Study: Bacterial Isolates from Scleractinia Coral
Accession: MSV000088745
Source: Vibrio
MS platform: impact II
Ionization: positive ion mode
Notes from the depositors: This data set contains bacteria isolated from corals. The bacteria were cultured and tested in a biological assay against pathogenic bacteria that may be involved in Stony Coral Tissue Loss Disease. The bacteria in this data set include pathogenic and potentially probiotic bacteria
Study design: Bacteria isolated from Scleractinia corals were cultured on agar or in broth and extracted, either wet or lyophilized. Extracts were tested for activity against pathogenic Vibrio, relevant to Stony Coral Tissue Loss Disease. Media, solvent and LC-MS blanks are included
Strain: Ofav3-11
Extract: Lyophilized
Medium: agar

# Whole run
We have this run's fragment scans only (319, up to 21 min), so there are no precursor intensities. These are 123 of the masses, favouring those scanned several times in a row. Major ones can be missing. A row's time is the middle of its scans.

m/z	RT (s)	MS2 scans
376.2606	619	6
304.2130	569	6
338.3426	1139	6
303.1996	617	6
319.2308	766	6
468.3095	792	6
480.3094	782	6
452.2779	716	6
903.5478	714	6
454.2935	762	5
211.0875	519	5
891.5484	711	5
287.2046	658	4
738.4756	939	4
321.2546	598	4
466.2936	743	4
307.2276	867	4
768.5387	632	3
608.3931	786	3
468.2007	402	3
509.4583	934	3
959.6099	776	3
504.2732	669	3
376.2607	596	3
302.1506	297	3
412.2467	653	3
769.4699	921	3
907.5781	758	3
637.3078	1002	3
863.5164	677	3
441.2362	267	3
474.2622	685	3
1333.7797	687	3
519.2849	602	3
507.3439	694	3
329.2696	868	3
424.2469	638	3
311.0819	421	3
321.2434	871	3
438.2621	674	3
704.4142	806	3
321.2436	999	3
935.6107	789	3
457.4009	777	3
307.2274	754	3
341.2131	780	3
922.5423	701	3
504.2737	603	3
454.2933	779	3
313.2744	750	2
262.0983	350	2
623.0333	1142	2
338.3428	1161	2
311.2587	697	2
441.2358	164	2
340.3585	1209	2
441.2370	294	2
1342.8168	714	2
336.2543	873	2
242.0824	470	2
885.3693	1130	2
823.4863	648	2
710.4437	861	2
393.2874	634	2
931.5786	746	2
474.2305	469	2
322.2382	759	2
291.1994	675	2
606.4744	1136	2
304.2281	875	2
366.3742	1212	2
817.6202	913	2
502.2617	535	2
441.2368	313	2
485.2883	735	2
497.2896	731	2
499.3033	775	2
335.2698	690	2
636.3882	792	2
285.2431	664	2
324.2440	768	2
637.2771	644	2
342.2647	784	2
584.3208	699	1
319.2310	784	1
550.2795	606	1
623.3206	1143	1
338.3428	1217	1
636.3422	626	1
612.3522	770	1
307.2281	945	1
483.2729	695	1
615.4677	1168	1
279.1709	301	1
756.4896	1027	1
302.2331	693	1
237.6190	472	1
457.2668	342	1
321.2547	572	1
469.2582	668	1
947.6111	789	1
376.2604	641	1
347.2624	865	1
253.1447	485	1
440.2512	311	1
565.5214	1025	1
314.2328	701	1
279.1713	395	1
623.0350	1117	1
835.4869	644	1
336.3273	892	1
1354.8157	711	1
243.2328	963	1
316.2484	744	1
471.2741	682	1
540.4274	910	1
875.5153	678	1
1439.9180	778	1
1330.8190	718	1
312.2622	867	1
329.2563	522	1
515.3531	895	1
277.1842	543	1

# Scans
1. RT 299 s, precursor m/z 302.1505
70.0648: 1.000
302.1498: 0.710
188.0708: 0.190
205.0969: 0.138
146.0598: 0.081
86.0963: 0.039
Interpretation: Likely prolyltryptophan, O=C(O)C(Cc1c[nH]c2ccccc12)NC(=O)C1CCCN1 or a close isomer (C16H19N3O3, [M+H]+). Likely class: Carboxylic acids and derivatives.
Fragment ions: 70.0648 C4H8N+ | 146.0598 C9H8NO+ | 188.0708 C11H10NO2+ | 205.0969 C11H13N2O2+ | 302.1498 precursor

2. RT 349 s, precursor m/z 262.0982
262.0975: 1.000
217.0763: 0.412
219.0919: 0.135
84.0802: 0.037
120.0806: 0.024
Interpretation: [M+H]+ of C16H11N3O; best candidate, uncertain: 10H-indolo[3,2-b]quinoline-11-carboxamide, NC(=O)c1c2ccccc2nc2c1[nH]c1ccccc12.
Ranked candidates for C16H11N3O [M+H]+: 10H-indolo[3,2-b]quinoline-11-carboxamide, NC(=O)c1c2ccccc2nc2c1[nH]c1ccccc12, p=0.63 | something else, p=0.37
Fragment ions: 217.0763 C15H9N2+ | 219.0919 C15H11N2+ | 262.0975 precursor

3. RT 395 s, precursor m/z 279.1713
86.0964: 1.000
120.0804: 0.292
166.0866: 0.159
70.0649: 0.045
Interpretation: Tentatively H-Leu-Phe-OH, CC(C)CC(N)C(=O)NC(Cc1ccccc1)C(=O)O or a related isomer (C15H22N2O3, [M+H]+). Likely class: Carboxylic acids and derivatives.
Fragment ions: 70.0649 C4H8N+ | 86.0964 C5H12N+ | 120.0804 C8H10N+ | 166.0866 C9H12NO2+

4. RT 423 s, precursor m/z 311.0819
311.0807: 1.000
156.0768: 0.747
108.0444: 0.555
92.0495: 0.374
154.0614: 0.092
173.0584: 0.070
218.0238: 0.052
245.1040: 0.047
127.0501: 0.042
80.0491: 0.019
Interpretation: Neutral formula C12H14N4O4S ([M+H]+); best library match Sulfadimethoxine, SMILES COc1cc(NS(=O)(=O)c2ccc(N)cc2)nc(OC)n1. Class: Benzenoids > Benzene and substituted derivatives.
Fragment ions: 80.0491 C5H6N+ | 92.0495 C6H6N+ | 108.0444 C6H6NO+ | 127.0501 C5H7N2O2+ | 154.0614 C6H8N3O2+ | 156.0768 C6H10N3O2+ | 245.1040 C12H13N4O2+ | 311.0807 precursor

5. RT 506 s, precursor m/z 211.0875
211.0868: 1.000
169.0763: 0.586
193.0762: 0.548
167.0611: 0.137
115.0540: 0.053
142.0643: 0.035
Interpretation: Likely 1-acetyl beta carboline, CC(=O)c1nccc2c1[nH]c1ccccc12 (C13H10N2O, [M+H]+).
Ranked candidates for C13H10N2O [M+H]+: 1-acetyl beta carboline, CC(=O)c1nccc2c1[nH]c1ccccc12, p=0.74 | 1-(3H-benzo[e]benzimidazol-2-yl)ethanone, CC(=O)c1nc2c(ccc3ccccc32)[nH]1, p=0.05 | something else, p=0.21
Fragment ions: 115.0540 C9H7+ | 142.0643 C10H8N+ | 167.0611 C11H7N2+ | 169.0763 C11H9N2+ | 193.0762 C13H9N2+ | 211.0868 precursor

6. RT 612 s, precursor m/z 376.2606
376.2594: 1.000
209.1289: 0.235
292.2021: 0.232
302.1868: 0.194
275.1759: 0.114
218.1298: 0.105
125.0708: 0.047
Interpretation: [M+H]+ of C21H33N3O3; best candidate, uncertain: CC(C)(C)C(=O)Nc1cc(NC(=O)C(C)(C)C)cc(NC(=O)C(C)(C)C)c1. Likely class: Benzene and substituted derivatives.
Ranked candidates for C21H33N3O3 [M+H]+: CC(C)(C)C(=O)Nc1cc(NC(=O)C(C)(C)C)cc(NC(=O)C(C)(C)C)c1, p=0.68 | something else, p=0.32
Fragment ions: 125.0708 C6H9N2O+ | 209.1289 C11H17N2O2+ | 218.1298 C14H18O2+• | 275.1759 C16H23N2O2+ | 292.2021 C16H26N3O2+ | 302.1868 C17H24N3O2+ | 376.2594 precursor

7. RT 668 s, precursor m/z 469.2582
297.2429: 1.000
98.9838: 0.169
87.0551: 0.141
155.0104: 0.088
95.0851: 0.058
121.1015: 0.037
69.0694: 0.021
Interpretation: Tentatively the lipid LPG 15:1 (C21H41O9P, [M+H]+).
Fragment ions: 95.0851 C7H11+ | 98.9838 H4O4P+ | 155.0104 C3H8O5P+ | 297.2429 C18H33O3+

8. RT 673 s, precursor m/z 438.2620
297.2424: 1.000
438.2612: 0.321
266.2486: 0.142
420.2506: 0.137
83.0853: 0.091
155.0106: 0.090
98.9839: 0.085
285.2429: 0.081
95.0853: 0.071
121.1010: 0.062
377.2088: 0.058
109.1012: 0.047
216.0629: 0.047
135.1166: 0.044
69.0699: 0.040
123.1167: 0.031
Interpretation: Level 3: LPE 15:1 | C20H40NO7P | [M+H]+.
Fragment ions: 83.0853 C6H11+ | 95.0853 C7H11+ | 98.9839 H4O4P+ | 109.1012 C8H13+ | 121.1010 C9H13+ | 135.1166 C10H15+ | 155.0106 C3H8O5P+ | 216.0629 C5H15NO6P+ | 285.2429 C17H33O3+ | 297.2424 C18H33O3+ | 377.2088 C18H34O6P+ | 420.2506 C20H39NO6P+ | 438.2612 precursor

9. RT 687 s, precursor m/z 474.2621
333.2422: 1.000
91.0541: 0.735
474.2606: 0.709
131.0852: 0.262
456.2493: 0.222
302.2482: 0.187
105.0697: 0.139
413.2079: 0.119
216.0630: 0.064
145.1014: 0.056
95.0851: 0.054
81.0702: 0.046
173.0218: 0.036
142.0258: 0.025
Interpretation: LPE 18:4, C23H40NO7P, [M+H]+; lysophosphatidylethanolamine by its class-specific fragments.
Fragment ions: 81.0702 C6H9+ | 91.0541 C7H7+ | 95.0851 C7H11+ | 105.0697 C8H9+ | 131.0852 C10H11+ | 145.1014 C11H13+ | 216.0630 C5H15NO6P+ | 302.2482 C20H32NO+ | 333.2422 C21H33O3+ | 413.2079 C21H34O6P+ | 456.2493 C23H39NO6P+ | 474.2606 precursor

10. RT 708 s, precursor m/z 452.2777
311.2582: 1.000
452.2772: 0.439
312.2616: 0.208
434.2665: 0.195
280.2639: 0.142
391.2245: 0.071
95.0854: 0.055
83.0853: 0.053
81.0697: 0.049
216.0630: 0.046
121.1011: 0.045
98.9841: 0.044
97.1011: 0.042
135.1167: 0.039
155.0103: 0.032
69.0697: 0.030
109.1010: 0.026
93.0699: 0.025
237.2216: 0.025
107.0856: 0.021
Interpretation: lysophosphatidylethanolamine; LPE 16:1; C21H42NO7P; [M+H]+.
Fragment ions: 81.0697 C6H9+ | 83.0853 C6H11+ | 95.0854 C7H11+ | 97.1011 C7H13+ | 98.9841 H4O4P+ | 121.1011 C9H13+ | 216.0630 C5H15NO6P+ | 280.2639 C18H34NO+ | 311.2582 C19H35O3+ | 391.2245 C19H36O6P+ | 434.2665 C21H41NO6P+ | 452.2772 precursor

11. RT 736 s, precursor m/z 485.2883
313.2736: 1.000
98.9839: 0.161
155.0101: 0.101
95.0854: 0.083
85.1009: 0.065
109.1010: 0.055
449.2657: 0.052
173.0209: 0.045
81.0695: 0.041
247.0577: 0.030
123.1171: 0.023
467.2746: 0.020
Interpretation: Likely the lipid LPG 16:0 (C22H45O9P, [M+H]+).
Fragment ions: 81.0695 C6H9+ | 85.1009 C6H13+ | 95.0854 C7H11+ | 98.9839 H4O4P+ | 109.1010 C8H13+ | 155.0101 C3H8O5P+ | 173.0209 C3H10O6P+ | 313.2736 C19H37O3+ | 449.2657 C22H42O7P+

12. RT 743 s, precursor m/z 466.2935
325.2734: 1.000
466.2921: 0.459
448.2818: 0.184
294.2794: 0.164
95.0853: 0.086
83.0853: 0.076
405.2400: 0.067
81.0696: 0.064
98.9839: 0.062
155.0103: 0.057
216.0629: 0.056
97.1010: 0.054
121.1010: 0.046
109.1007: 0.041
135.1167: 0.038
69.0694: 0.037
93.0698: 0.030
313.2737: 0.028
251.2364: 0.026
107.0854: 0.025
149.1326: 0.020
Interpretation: [M+H]+ of LPE 17:1, C22H44NO7P (rule-based lipid annotation).
Fragment ions: 81.0696 C6H9+ | 83.0853 C6H11+ | 95.0853 C7H11+ | 97.1010 C7H13+ | 98.9839 H4O4P+ | 109.1007 C8H13+ | 121.1010 C9H13+ | 155.0103 C3H8O5P+ | 216.0629 C5H15NO6P+ | 294.2794 C19H36NO+ | 325.2734 C20H37O3+ | 405.2400 C20H38O6P+ | 448.2818 C22H43NO6P+ | 466.2921 precursor

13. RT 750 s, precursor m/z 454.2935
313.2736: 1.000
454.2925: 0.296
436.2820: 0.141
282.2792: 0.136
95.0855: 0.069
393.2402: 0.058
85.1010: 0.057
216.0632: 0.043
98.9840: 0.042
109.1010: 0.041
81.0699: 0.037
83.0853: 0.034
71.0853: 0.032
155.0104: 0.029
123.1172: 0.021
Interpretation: LPE 16:0, C21H44NO7P, [M+H]+; lysophosphatidylethanolamine by its class-specific fragments.
Fragment ions: 85.1010 C6H13+ | 95.0855 C7H11+ | 98.9840 H4O4P+ | 109.1010 C8H13+ | 216.0632 C5H15NO6P+ | 282.2792 C18H36NO+ | 313.2736 C19H37O3+ | 393.2402 C19H38O6P+ | 436.2820 C21H43NO6P+ | 454.2925 precursor

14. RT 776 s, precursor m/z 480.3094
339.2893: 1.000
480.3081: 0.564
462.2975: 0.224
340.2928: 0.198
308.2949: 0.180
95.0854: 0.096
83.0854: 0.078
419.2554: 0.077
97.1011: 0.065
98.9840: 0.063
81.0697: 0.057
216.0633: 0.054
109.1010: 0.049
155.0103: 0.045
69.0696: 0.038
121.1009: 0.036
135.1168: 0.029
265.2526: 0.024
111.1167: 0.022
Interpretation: Fragments are those of a lysophosphatidylethanolamine. Mass fits LPE 18:1, C23H46NO7P, as [M+H]+.
Fragment ions: 81.0697 C6H9+ | 83.0854 C6H11+ | 95.0854 C7H11+ | 97.1011 C7H13+ | 98.9840 H4O4P+ | 109.1010 C8H13+ | 155.0103 C3H8O5P+ | 216.0633 C5H15NO6P+ | 308.2949 C20H38NO+ | 339.2893 C21H39O3+ | 419.2554 C21H40O6P+ | 462.2975 C23H45NO6P+ | 480.3081 precursor

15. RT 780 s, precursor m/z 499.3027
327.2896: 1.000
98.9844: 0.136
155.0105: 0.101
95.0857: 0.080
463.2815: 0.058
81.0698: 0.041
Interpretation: Tentatively the lipid LPG 17:0 (C23H47O9P, [M+H]+).
Fragment ions: 81.0698 C6H9+ | 95.0857 C7H11+ | 98.9844 H4O4P+ | 155.0105 C3H8O5P+ | 327.2896 C20H39O3+ | 463.2815 C23H44O7P+

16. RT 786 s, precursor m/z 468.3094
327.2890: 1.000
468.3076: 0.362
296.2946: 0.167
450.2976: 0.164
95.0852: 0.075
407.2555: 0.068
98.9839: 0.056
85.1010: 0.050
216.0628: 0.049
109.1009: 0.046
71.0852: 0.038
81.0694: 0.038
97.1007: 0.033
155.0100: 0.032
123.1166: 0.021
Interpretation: Lipid: LPE 17:0 (C22H46NO7P, [M+H]+). The spectrum gives chain length, not branching or attachment site.
Fragment ions: 85.1010 C6H13+ | 95.0852 C7H11+ | 98.9839 H4O4P+ | 109.1009 C8H13+ | 216.0628 C5H15NO6P+ | 296.2946 C19H38NO+ | 327.2890 C20H39O3+ | 407.2555 C20H40O6P+ | 450.2976 C22H45NO6P+ | 468.3076 precursor

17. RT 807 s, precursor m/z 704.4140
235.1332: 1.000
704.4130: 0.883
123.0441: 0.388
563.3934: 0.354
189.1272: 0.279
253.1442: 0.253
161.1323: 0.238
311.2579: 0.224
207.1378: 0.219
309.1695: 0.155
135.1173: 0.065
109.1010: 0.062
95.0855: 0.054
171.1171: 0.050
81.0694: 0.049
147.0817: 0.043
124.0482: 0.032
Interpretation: Tentatively the lipid PE 30:4;O3 (C35H62NO11P, [M+H]+).
Fragment ions: 81.0694 C6H9+ | 95.0855 C7H11+ | 109.1010 C8H13+ | 123.0441 C7H7O2+ | 135.1173 C10H15+ | 161.1323 C12H17+ | 171.1171 C13H15+ | 189.1272 C13H17O+ | 207.1378 C13H19O2+ | 235.1332 C14H19O3+ | 309.1695 C17H25O5+ | 311.2579 C19H35O3+ | 563.3934 C33H55O7+ | 704.4130 precursor

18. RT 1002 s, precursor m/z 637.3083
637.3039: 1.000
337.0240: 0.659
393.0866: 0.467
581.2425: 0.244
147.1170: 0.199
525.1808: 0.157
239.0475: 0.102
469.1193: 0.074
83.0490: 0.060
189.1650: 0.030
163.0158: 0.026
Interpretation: [M+H]+ of C33H50O8P2; best candidate, uncertain: CC(C)(C)c1ccc(OP2(=O)OCC3(CO2)COP(=O)(Oc2ccc(C(C)(C)C)cc2C(C)(C)C)OC3)c(C(C)(C)C)c1.
Ranked candidates for C33H50O8P2 [M+H]+: CC(C)(C)c1ccc(OP2(=O)OCC3(CO2)COP(=O)(Oc2ccc(C(C)(C)C)cc2C(C)(C)C)OC3)c(C(C)(C)C)c1, p=0.64 | something else, p=0.36
Fragment ions: 83.0490 C5H7O+ | 147.1170 C11H15+ | 337.0240 C11H15O8P2+ | 393.0866 C15H23O8P2+ | 525.1808 C25H35O8P2+ | 581.2425 C29H43O8P2+ | 637.3039 precursor

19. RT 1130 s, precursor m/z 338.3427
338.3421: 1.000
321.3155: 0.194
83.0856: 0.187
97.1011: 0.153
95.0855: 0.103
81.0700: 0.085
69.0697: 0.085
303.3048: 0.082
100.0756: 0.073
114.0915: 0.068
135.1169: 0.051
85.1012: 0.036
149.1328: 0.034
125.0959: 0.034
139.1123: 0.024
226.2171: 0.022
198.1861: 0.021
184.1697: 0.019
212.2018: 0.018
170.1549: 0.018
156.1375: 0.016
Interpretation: C22H43NO, [M+H]+: FA 22:1 amide or an isomer (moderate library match). Double-bond position and branching are not determined. Class: fatty acid amide.
Fragment ions: 69.0697 C5H9+ | 81.0700 C6H9+ | 83.0856 C6H11+ | 85.1012 C6H13+ | 95.0855 C7H11+ | 97.1011 C7H13+ | 100.0756 C5H10NO+ | 114.0915 C6H12NO+ | 125.0959 C8H13O+ | 135.1169 C10H15+ | 139.1123 C9H15O+ | 149.1328 C11H17+ | 156.1375 C9H18NO+ | 184.1697 C11H22NO+ | 226.2171 C14H28NO+ | 303.3048 C22H39+ | 321.3155 C22H41O+ | 338.3421 precursor

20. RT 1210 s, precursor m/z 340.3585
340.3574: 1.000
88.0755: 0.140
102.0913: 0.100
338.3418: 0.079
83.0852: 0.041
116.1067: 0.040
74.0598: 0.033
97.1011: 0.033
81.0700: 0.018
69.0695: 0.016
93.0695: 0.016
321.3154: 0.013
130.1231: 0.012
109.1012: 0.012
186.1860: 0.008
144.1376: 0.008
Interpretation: Tentatively Docosanamide, CCCCCCCCCCCCCCCCCCCCCC(N)=O or a related isomer (C22H45NO, [M+H]+). Likely class: Fatty Acyls.
Fragment ions: 69.0695 C5H9+ | 74.0598 C3H8NO+ | 81.0700 C6H9+ | 83.0852 C6H11+ | 88.0755 C4H10NO+ | 93.0695 C7H9+ | 97.1011 C7H13+ | 102.0913 C5H12NO+ | 109.1012 C8H13+ | 116.1067 C6H14NO+ | 130.1231 C7H16NO+ | 144.1376 C8H18NO+ | 186.1860 C11H24NO+ | 340.3574 precursor

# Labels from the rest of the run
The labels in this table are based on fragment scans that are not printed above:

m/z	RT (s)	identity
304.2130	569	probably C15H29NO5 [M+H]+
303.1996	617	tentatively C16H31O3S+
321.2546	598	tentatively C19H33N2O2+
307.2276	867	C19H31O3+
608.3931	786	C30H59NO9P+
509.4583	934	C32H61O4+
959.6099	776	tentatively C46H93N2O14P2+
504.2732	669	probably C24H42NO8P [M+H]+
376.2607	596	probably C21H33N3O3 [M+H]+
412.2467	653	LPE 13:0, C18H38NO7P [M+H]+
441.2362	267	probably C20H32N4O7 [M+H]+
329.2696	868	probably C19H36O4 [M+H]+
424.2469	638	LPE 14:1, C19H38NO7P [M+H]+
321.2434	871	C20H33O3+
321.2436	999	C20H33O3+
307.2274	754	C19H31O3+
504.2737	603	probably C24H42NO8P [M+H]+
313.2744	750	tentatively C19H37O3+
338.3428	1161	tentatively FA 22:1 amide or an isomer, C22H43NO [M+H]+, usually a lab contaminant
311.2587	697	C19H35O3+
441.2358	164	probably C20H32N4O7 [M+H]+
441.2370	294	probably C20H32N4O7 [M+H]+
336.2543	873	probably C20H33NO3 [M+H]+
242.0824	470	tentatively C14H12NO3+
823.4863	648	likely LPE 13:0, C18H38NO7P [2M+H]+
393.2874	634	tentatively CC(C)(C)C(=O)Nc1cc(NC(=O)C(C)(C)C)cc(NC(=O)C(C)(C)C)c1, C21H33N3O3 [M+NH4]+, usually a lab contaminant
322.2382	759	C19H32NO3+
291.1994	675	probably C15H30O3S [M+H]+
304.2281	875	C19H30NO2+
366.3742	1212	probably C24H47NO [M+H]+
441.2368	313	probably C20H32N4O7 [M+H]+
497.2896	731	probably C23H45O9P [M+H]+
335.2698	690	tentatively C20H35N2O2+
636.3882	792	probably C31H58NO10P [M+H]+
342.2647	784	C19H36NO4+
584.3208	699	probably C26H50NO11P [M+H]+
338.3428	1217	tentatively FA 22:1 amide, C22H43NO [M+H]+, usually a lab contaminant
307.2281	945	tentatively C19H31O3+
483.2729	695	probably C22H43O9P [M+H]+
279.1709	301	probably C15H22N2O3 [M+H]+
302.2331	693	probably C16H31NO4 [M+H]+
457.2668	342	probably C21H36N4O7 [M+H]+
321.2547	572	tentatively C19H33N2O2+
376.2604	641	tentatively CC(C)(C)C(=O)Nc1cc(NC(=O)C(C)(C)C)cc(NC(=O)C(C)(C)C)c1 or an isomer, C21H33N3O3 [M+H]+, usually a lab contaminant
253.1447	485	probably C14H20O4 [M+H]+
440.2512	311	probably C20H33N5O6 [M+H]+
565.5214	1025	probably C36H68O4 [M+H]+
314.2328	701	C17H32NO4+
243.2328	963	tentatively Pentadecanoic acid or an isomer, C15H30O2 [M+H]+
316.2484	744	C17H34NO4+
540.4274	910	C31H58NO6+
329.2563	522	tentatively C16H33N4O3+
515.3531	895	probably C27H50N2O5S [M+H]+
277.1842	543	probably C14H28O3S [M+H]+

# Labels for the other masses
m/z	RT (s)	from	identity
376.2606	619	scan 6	tentatively CC(C)(C)C(=O)Nc1cc(NC(=O)C(C)(C)C)cc(NC(=O)C(C)(C)C)c1, C21H33N3O3 [M+H]+, usually a lab contaminant
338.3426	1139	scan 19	tentatively FA 22:1 amide or an isomer, C22H43NO [M+H]+, usually a lab contaminant
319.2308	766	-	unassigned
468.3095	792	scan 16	LPE 17:0, C22H46NO7P [M+H]+
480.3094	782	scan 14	LPE 18:1, C23H46NO7P [M+H]+
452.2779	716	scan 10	LPE 16:1, C21H42NO7P [M+H]+
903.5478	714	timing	probably [2M+H]+ of the molecule that gives 452.2779 (LPE 16:1)
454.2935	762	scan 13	LPE 16:0, C21H44NO7P [M+H]+
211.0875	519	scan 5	likely 1-acetyl beta carboline, C13H10N2O [M+H]+
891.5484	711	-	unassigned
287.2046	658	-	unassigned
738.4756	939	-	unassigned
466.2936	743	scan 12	LPE 17:1, C22H44NO7P [M+H]+
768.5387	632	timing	probably [2M+NH4]+ of the molecule that gives 393.2874 (C21H33N3O3), usually a lab contaminant
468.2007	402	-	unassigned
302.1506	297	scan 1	likely prolyltryptophan or an isomer, C16H19N3O3 [M+H]+
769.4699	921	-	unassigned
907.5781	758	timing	probably [2M+H]+ of the molecule that gives 454.2935 (LPE 16:0)
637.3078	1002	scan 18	tentatively CC(C)(C)c1ccc(OP2(=O)OCC3(CO2)COP(=O)(Oc2ccc(C(C)(C)C)cc2C(C)(C)C)OC3)c(C(C)(C)C)c1, C33H50O8P2 [M+H]+, usually a lab contaminant
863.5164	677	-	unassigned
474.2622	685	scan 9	LPE 18:4, C23H40NO7P [M+H]+
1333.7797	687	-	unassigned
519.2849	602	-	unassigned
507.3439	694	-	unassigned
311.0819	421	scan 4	putatively Sulfadimethoxine, C12H14N4O4S [M+H]+, often an added standard
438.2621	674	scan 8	LPE 15:1, C20H40NO7P [M+H]+
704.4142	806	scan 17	tentatively PE 30:4;O3, C35H62NO11P [M+H]+
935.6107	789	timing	probably [2M+H]+ of the molecule that gives 468.3095 (LPE 17:0)
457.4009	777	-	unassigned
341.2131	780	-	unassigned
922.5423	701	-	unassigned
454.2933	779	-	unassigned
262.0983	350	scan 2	tentatively 10H-indolo[3,2-b]quinoline-11-carboxamide, C16H11N3O [M+H]+
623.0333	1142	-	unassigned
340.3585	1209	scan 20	tentatively Docosanamide or an isomer, C22H45NO [M+H]+, usually a lab contaminant
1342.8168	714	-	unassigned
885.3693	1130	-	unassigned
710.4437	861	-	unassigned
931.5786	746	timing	probably [2M+H]+ of the molecule that gives 466.2936 (LPE 17:1)
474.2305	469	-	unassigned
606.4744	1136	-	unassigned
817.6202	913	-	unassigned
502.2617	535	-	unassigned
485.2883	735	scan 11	likely LPG 16:0, C22H45O9P [M+H]+
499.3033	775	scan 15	tentatively LPG 17:0, C23H47O9P [M+H]+
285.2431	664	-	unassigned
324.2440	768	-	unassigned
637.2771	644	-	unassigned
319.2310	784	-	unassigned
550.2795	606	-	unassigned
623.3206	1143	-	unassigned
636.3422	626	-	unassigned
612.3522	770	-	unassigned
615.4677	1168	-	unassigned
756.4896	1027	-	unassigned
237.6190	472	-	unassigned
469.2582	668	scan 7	tentatively LPG 15:1, C21H41O9P [M+H]+
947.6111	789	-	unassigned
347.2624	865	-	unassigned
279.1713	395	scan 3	tentatively H-Leu-Phe-OH or an isomer, C15H22N2O3 [M+H]+
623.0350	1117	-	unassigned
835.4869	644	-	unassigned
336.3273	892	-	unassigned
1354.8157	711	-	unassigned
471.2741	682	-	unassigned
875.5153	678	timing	probably [2M+H]+ of the molecule that gives 438.2621 (LPE 15:1)
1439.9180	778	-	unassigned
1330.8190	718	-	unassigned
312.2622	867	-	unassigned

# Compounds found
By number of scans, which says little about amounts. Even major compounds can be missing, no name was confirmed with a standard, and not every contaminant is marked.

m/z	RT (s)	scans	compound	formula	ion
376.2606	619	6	tentatively CC(C)(C)C(=O)Nc1cc(NC(=O)C(C)(C)C)cc(NC(=O)C(C)(C)C)c1, usually a lab contaminant	C21H33N3O3	[M+H]+
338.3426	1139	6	tentatively FA 22:1 amide or an isomer, usually a lab contaminant	C22H43NO	[M+H]+
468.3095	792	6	LPE 17:0	C22H46NO7P	[M+H]+
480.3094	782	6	LPE 18:1	C23H46NO7P	[M+H]+
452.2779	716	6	LPE 16:1	C21H42NO7P	[M+H]+
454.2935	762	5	LPE 16:0	C21H44NO7P	[M+H]+
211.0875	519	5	likely 1-acetyl beta carboline	C13H10N2O	[M+H]+
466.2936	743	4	LPE 17:1	C22H44NO7P	[M+H]+
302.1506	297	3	likely prolyltryptophan or an isomer	C16H19N3O3	[M+H]+
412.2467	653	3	LPE 13:0	C18H38NO7P	[M+H]+
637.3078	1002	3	tentatively CC(C)(C)c1ccc(OP2(=O)OCC3(CO2)COP(=O)(Oc2ccc(C(C)(C)C)cc2C(C)(C)C)OC3)c(C(C)(C)C)c1, usually a lab contaminant	C33H50O8P2	[M+H]+
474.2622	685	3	LPE 18:4	C23H40NO7P	[M+H]+
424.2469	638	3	LPE 14:1	C19H38NO7P	[M+H]+
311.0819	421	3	putatively Sulfadimethoxine, often an added standard	C12H14N4O4S	[M+H]+
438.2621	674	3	LPE 15:1	C20H40NO7P	[M+H]+
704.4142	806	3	tentatively PE 30:4;O3	C35H62NO11P	[M+H]+
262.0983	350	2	tentatively 10H-indolo[3,2-b]quinoline-11-carboxamide	C16H11N3O	[M+H]+
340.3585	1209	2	tentatively Docosanamide or an isomer, usually a lab contaminant	C22H45NO	[M+H]+
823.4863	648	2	likely LPE 13:0	C18H38NO7P	[2M+H]+
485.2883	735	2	likely LPG 16:0	C22H45O9P	[M+H]+
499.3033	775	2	tentatively LPG 17:0	C23H47O9P	[M+H]+
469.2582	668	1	tentatively LPG 15:1	C21H41O9P	[M+H]+
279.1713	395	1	tentatively H-Leu-Phe-OH or an isomer	C15H22N2O3	[M+H]+
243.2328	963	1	tentatively Pentadecanoic acid or an isomer	C15H30O2	[M+H]+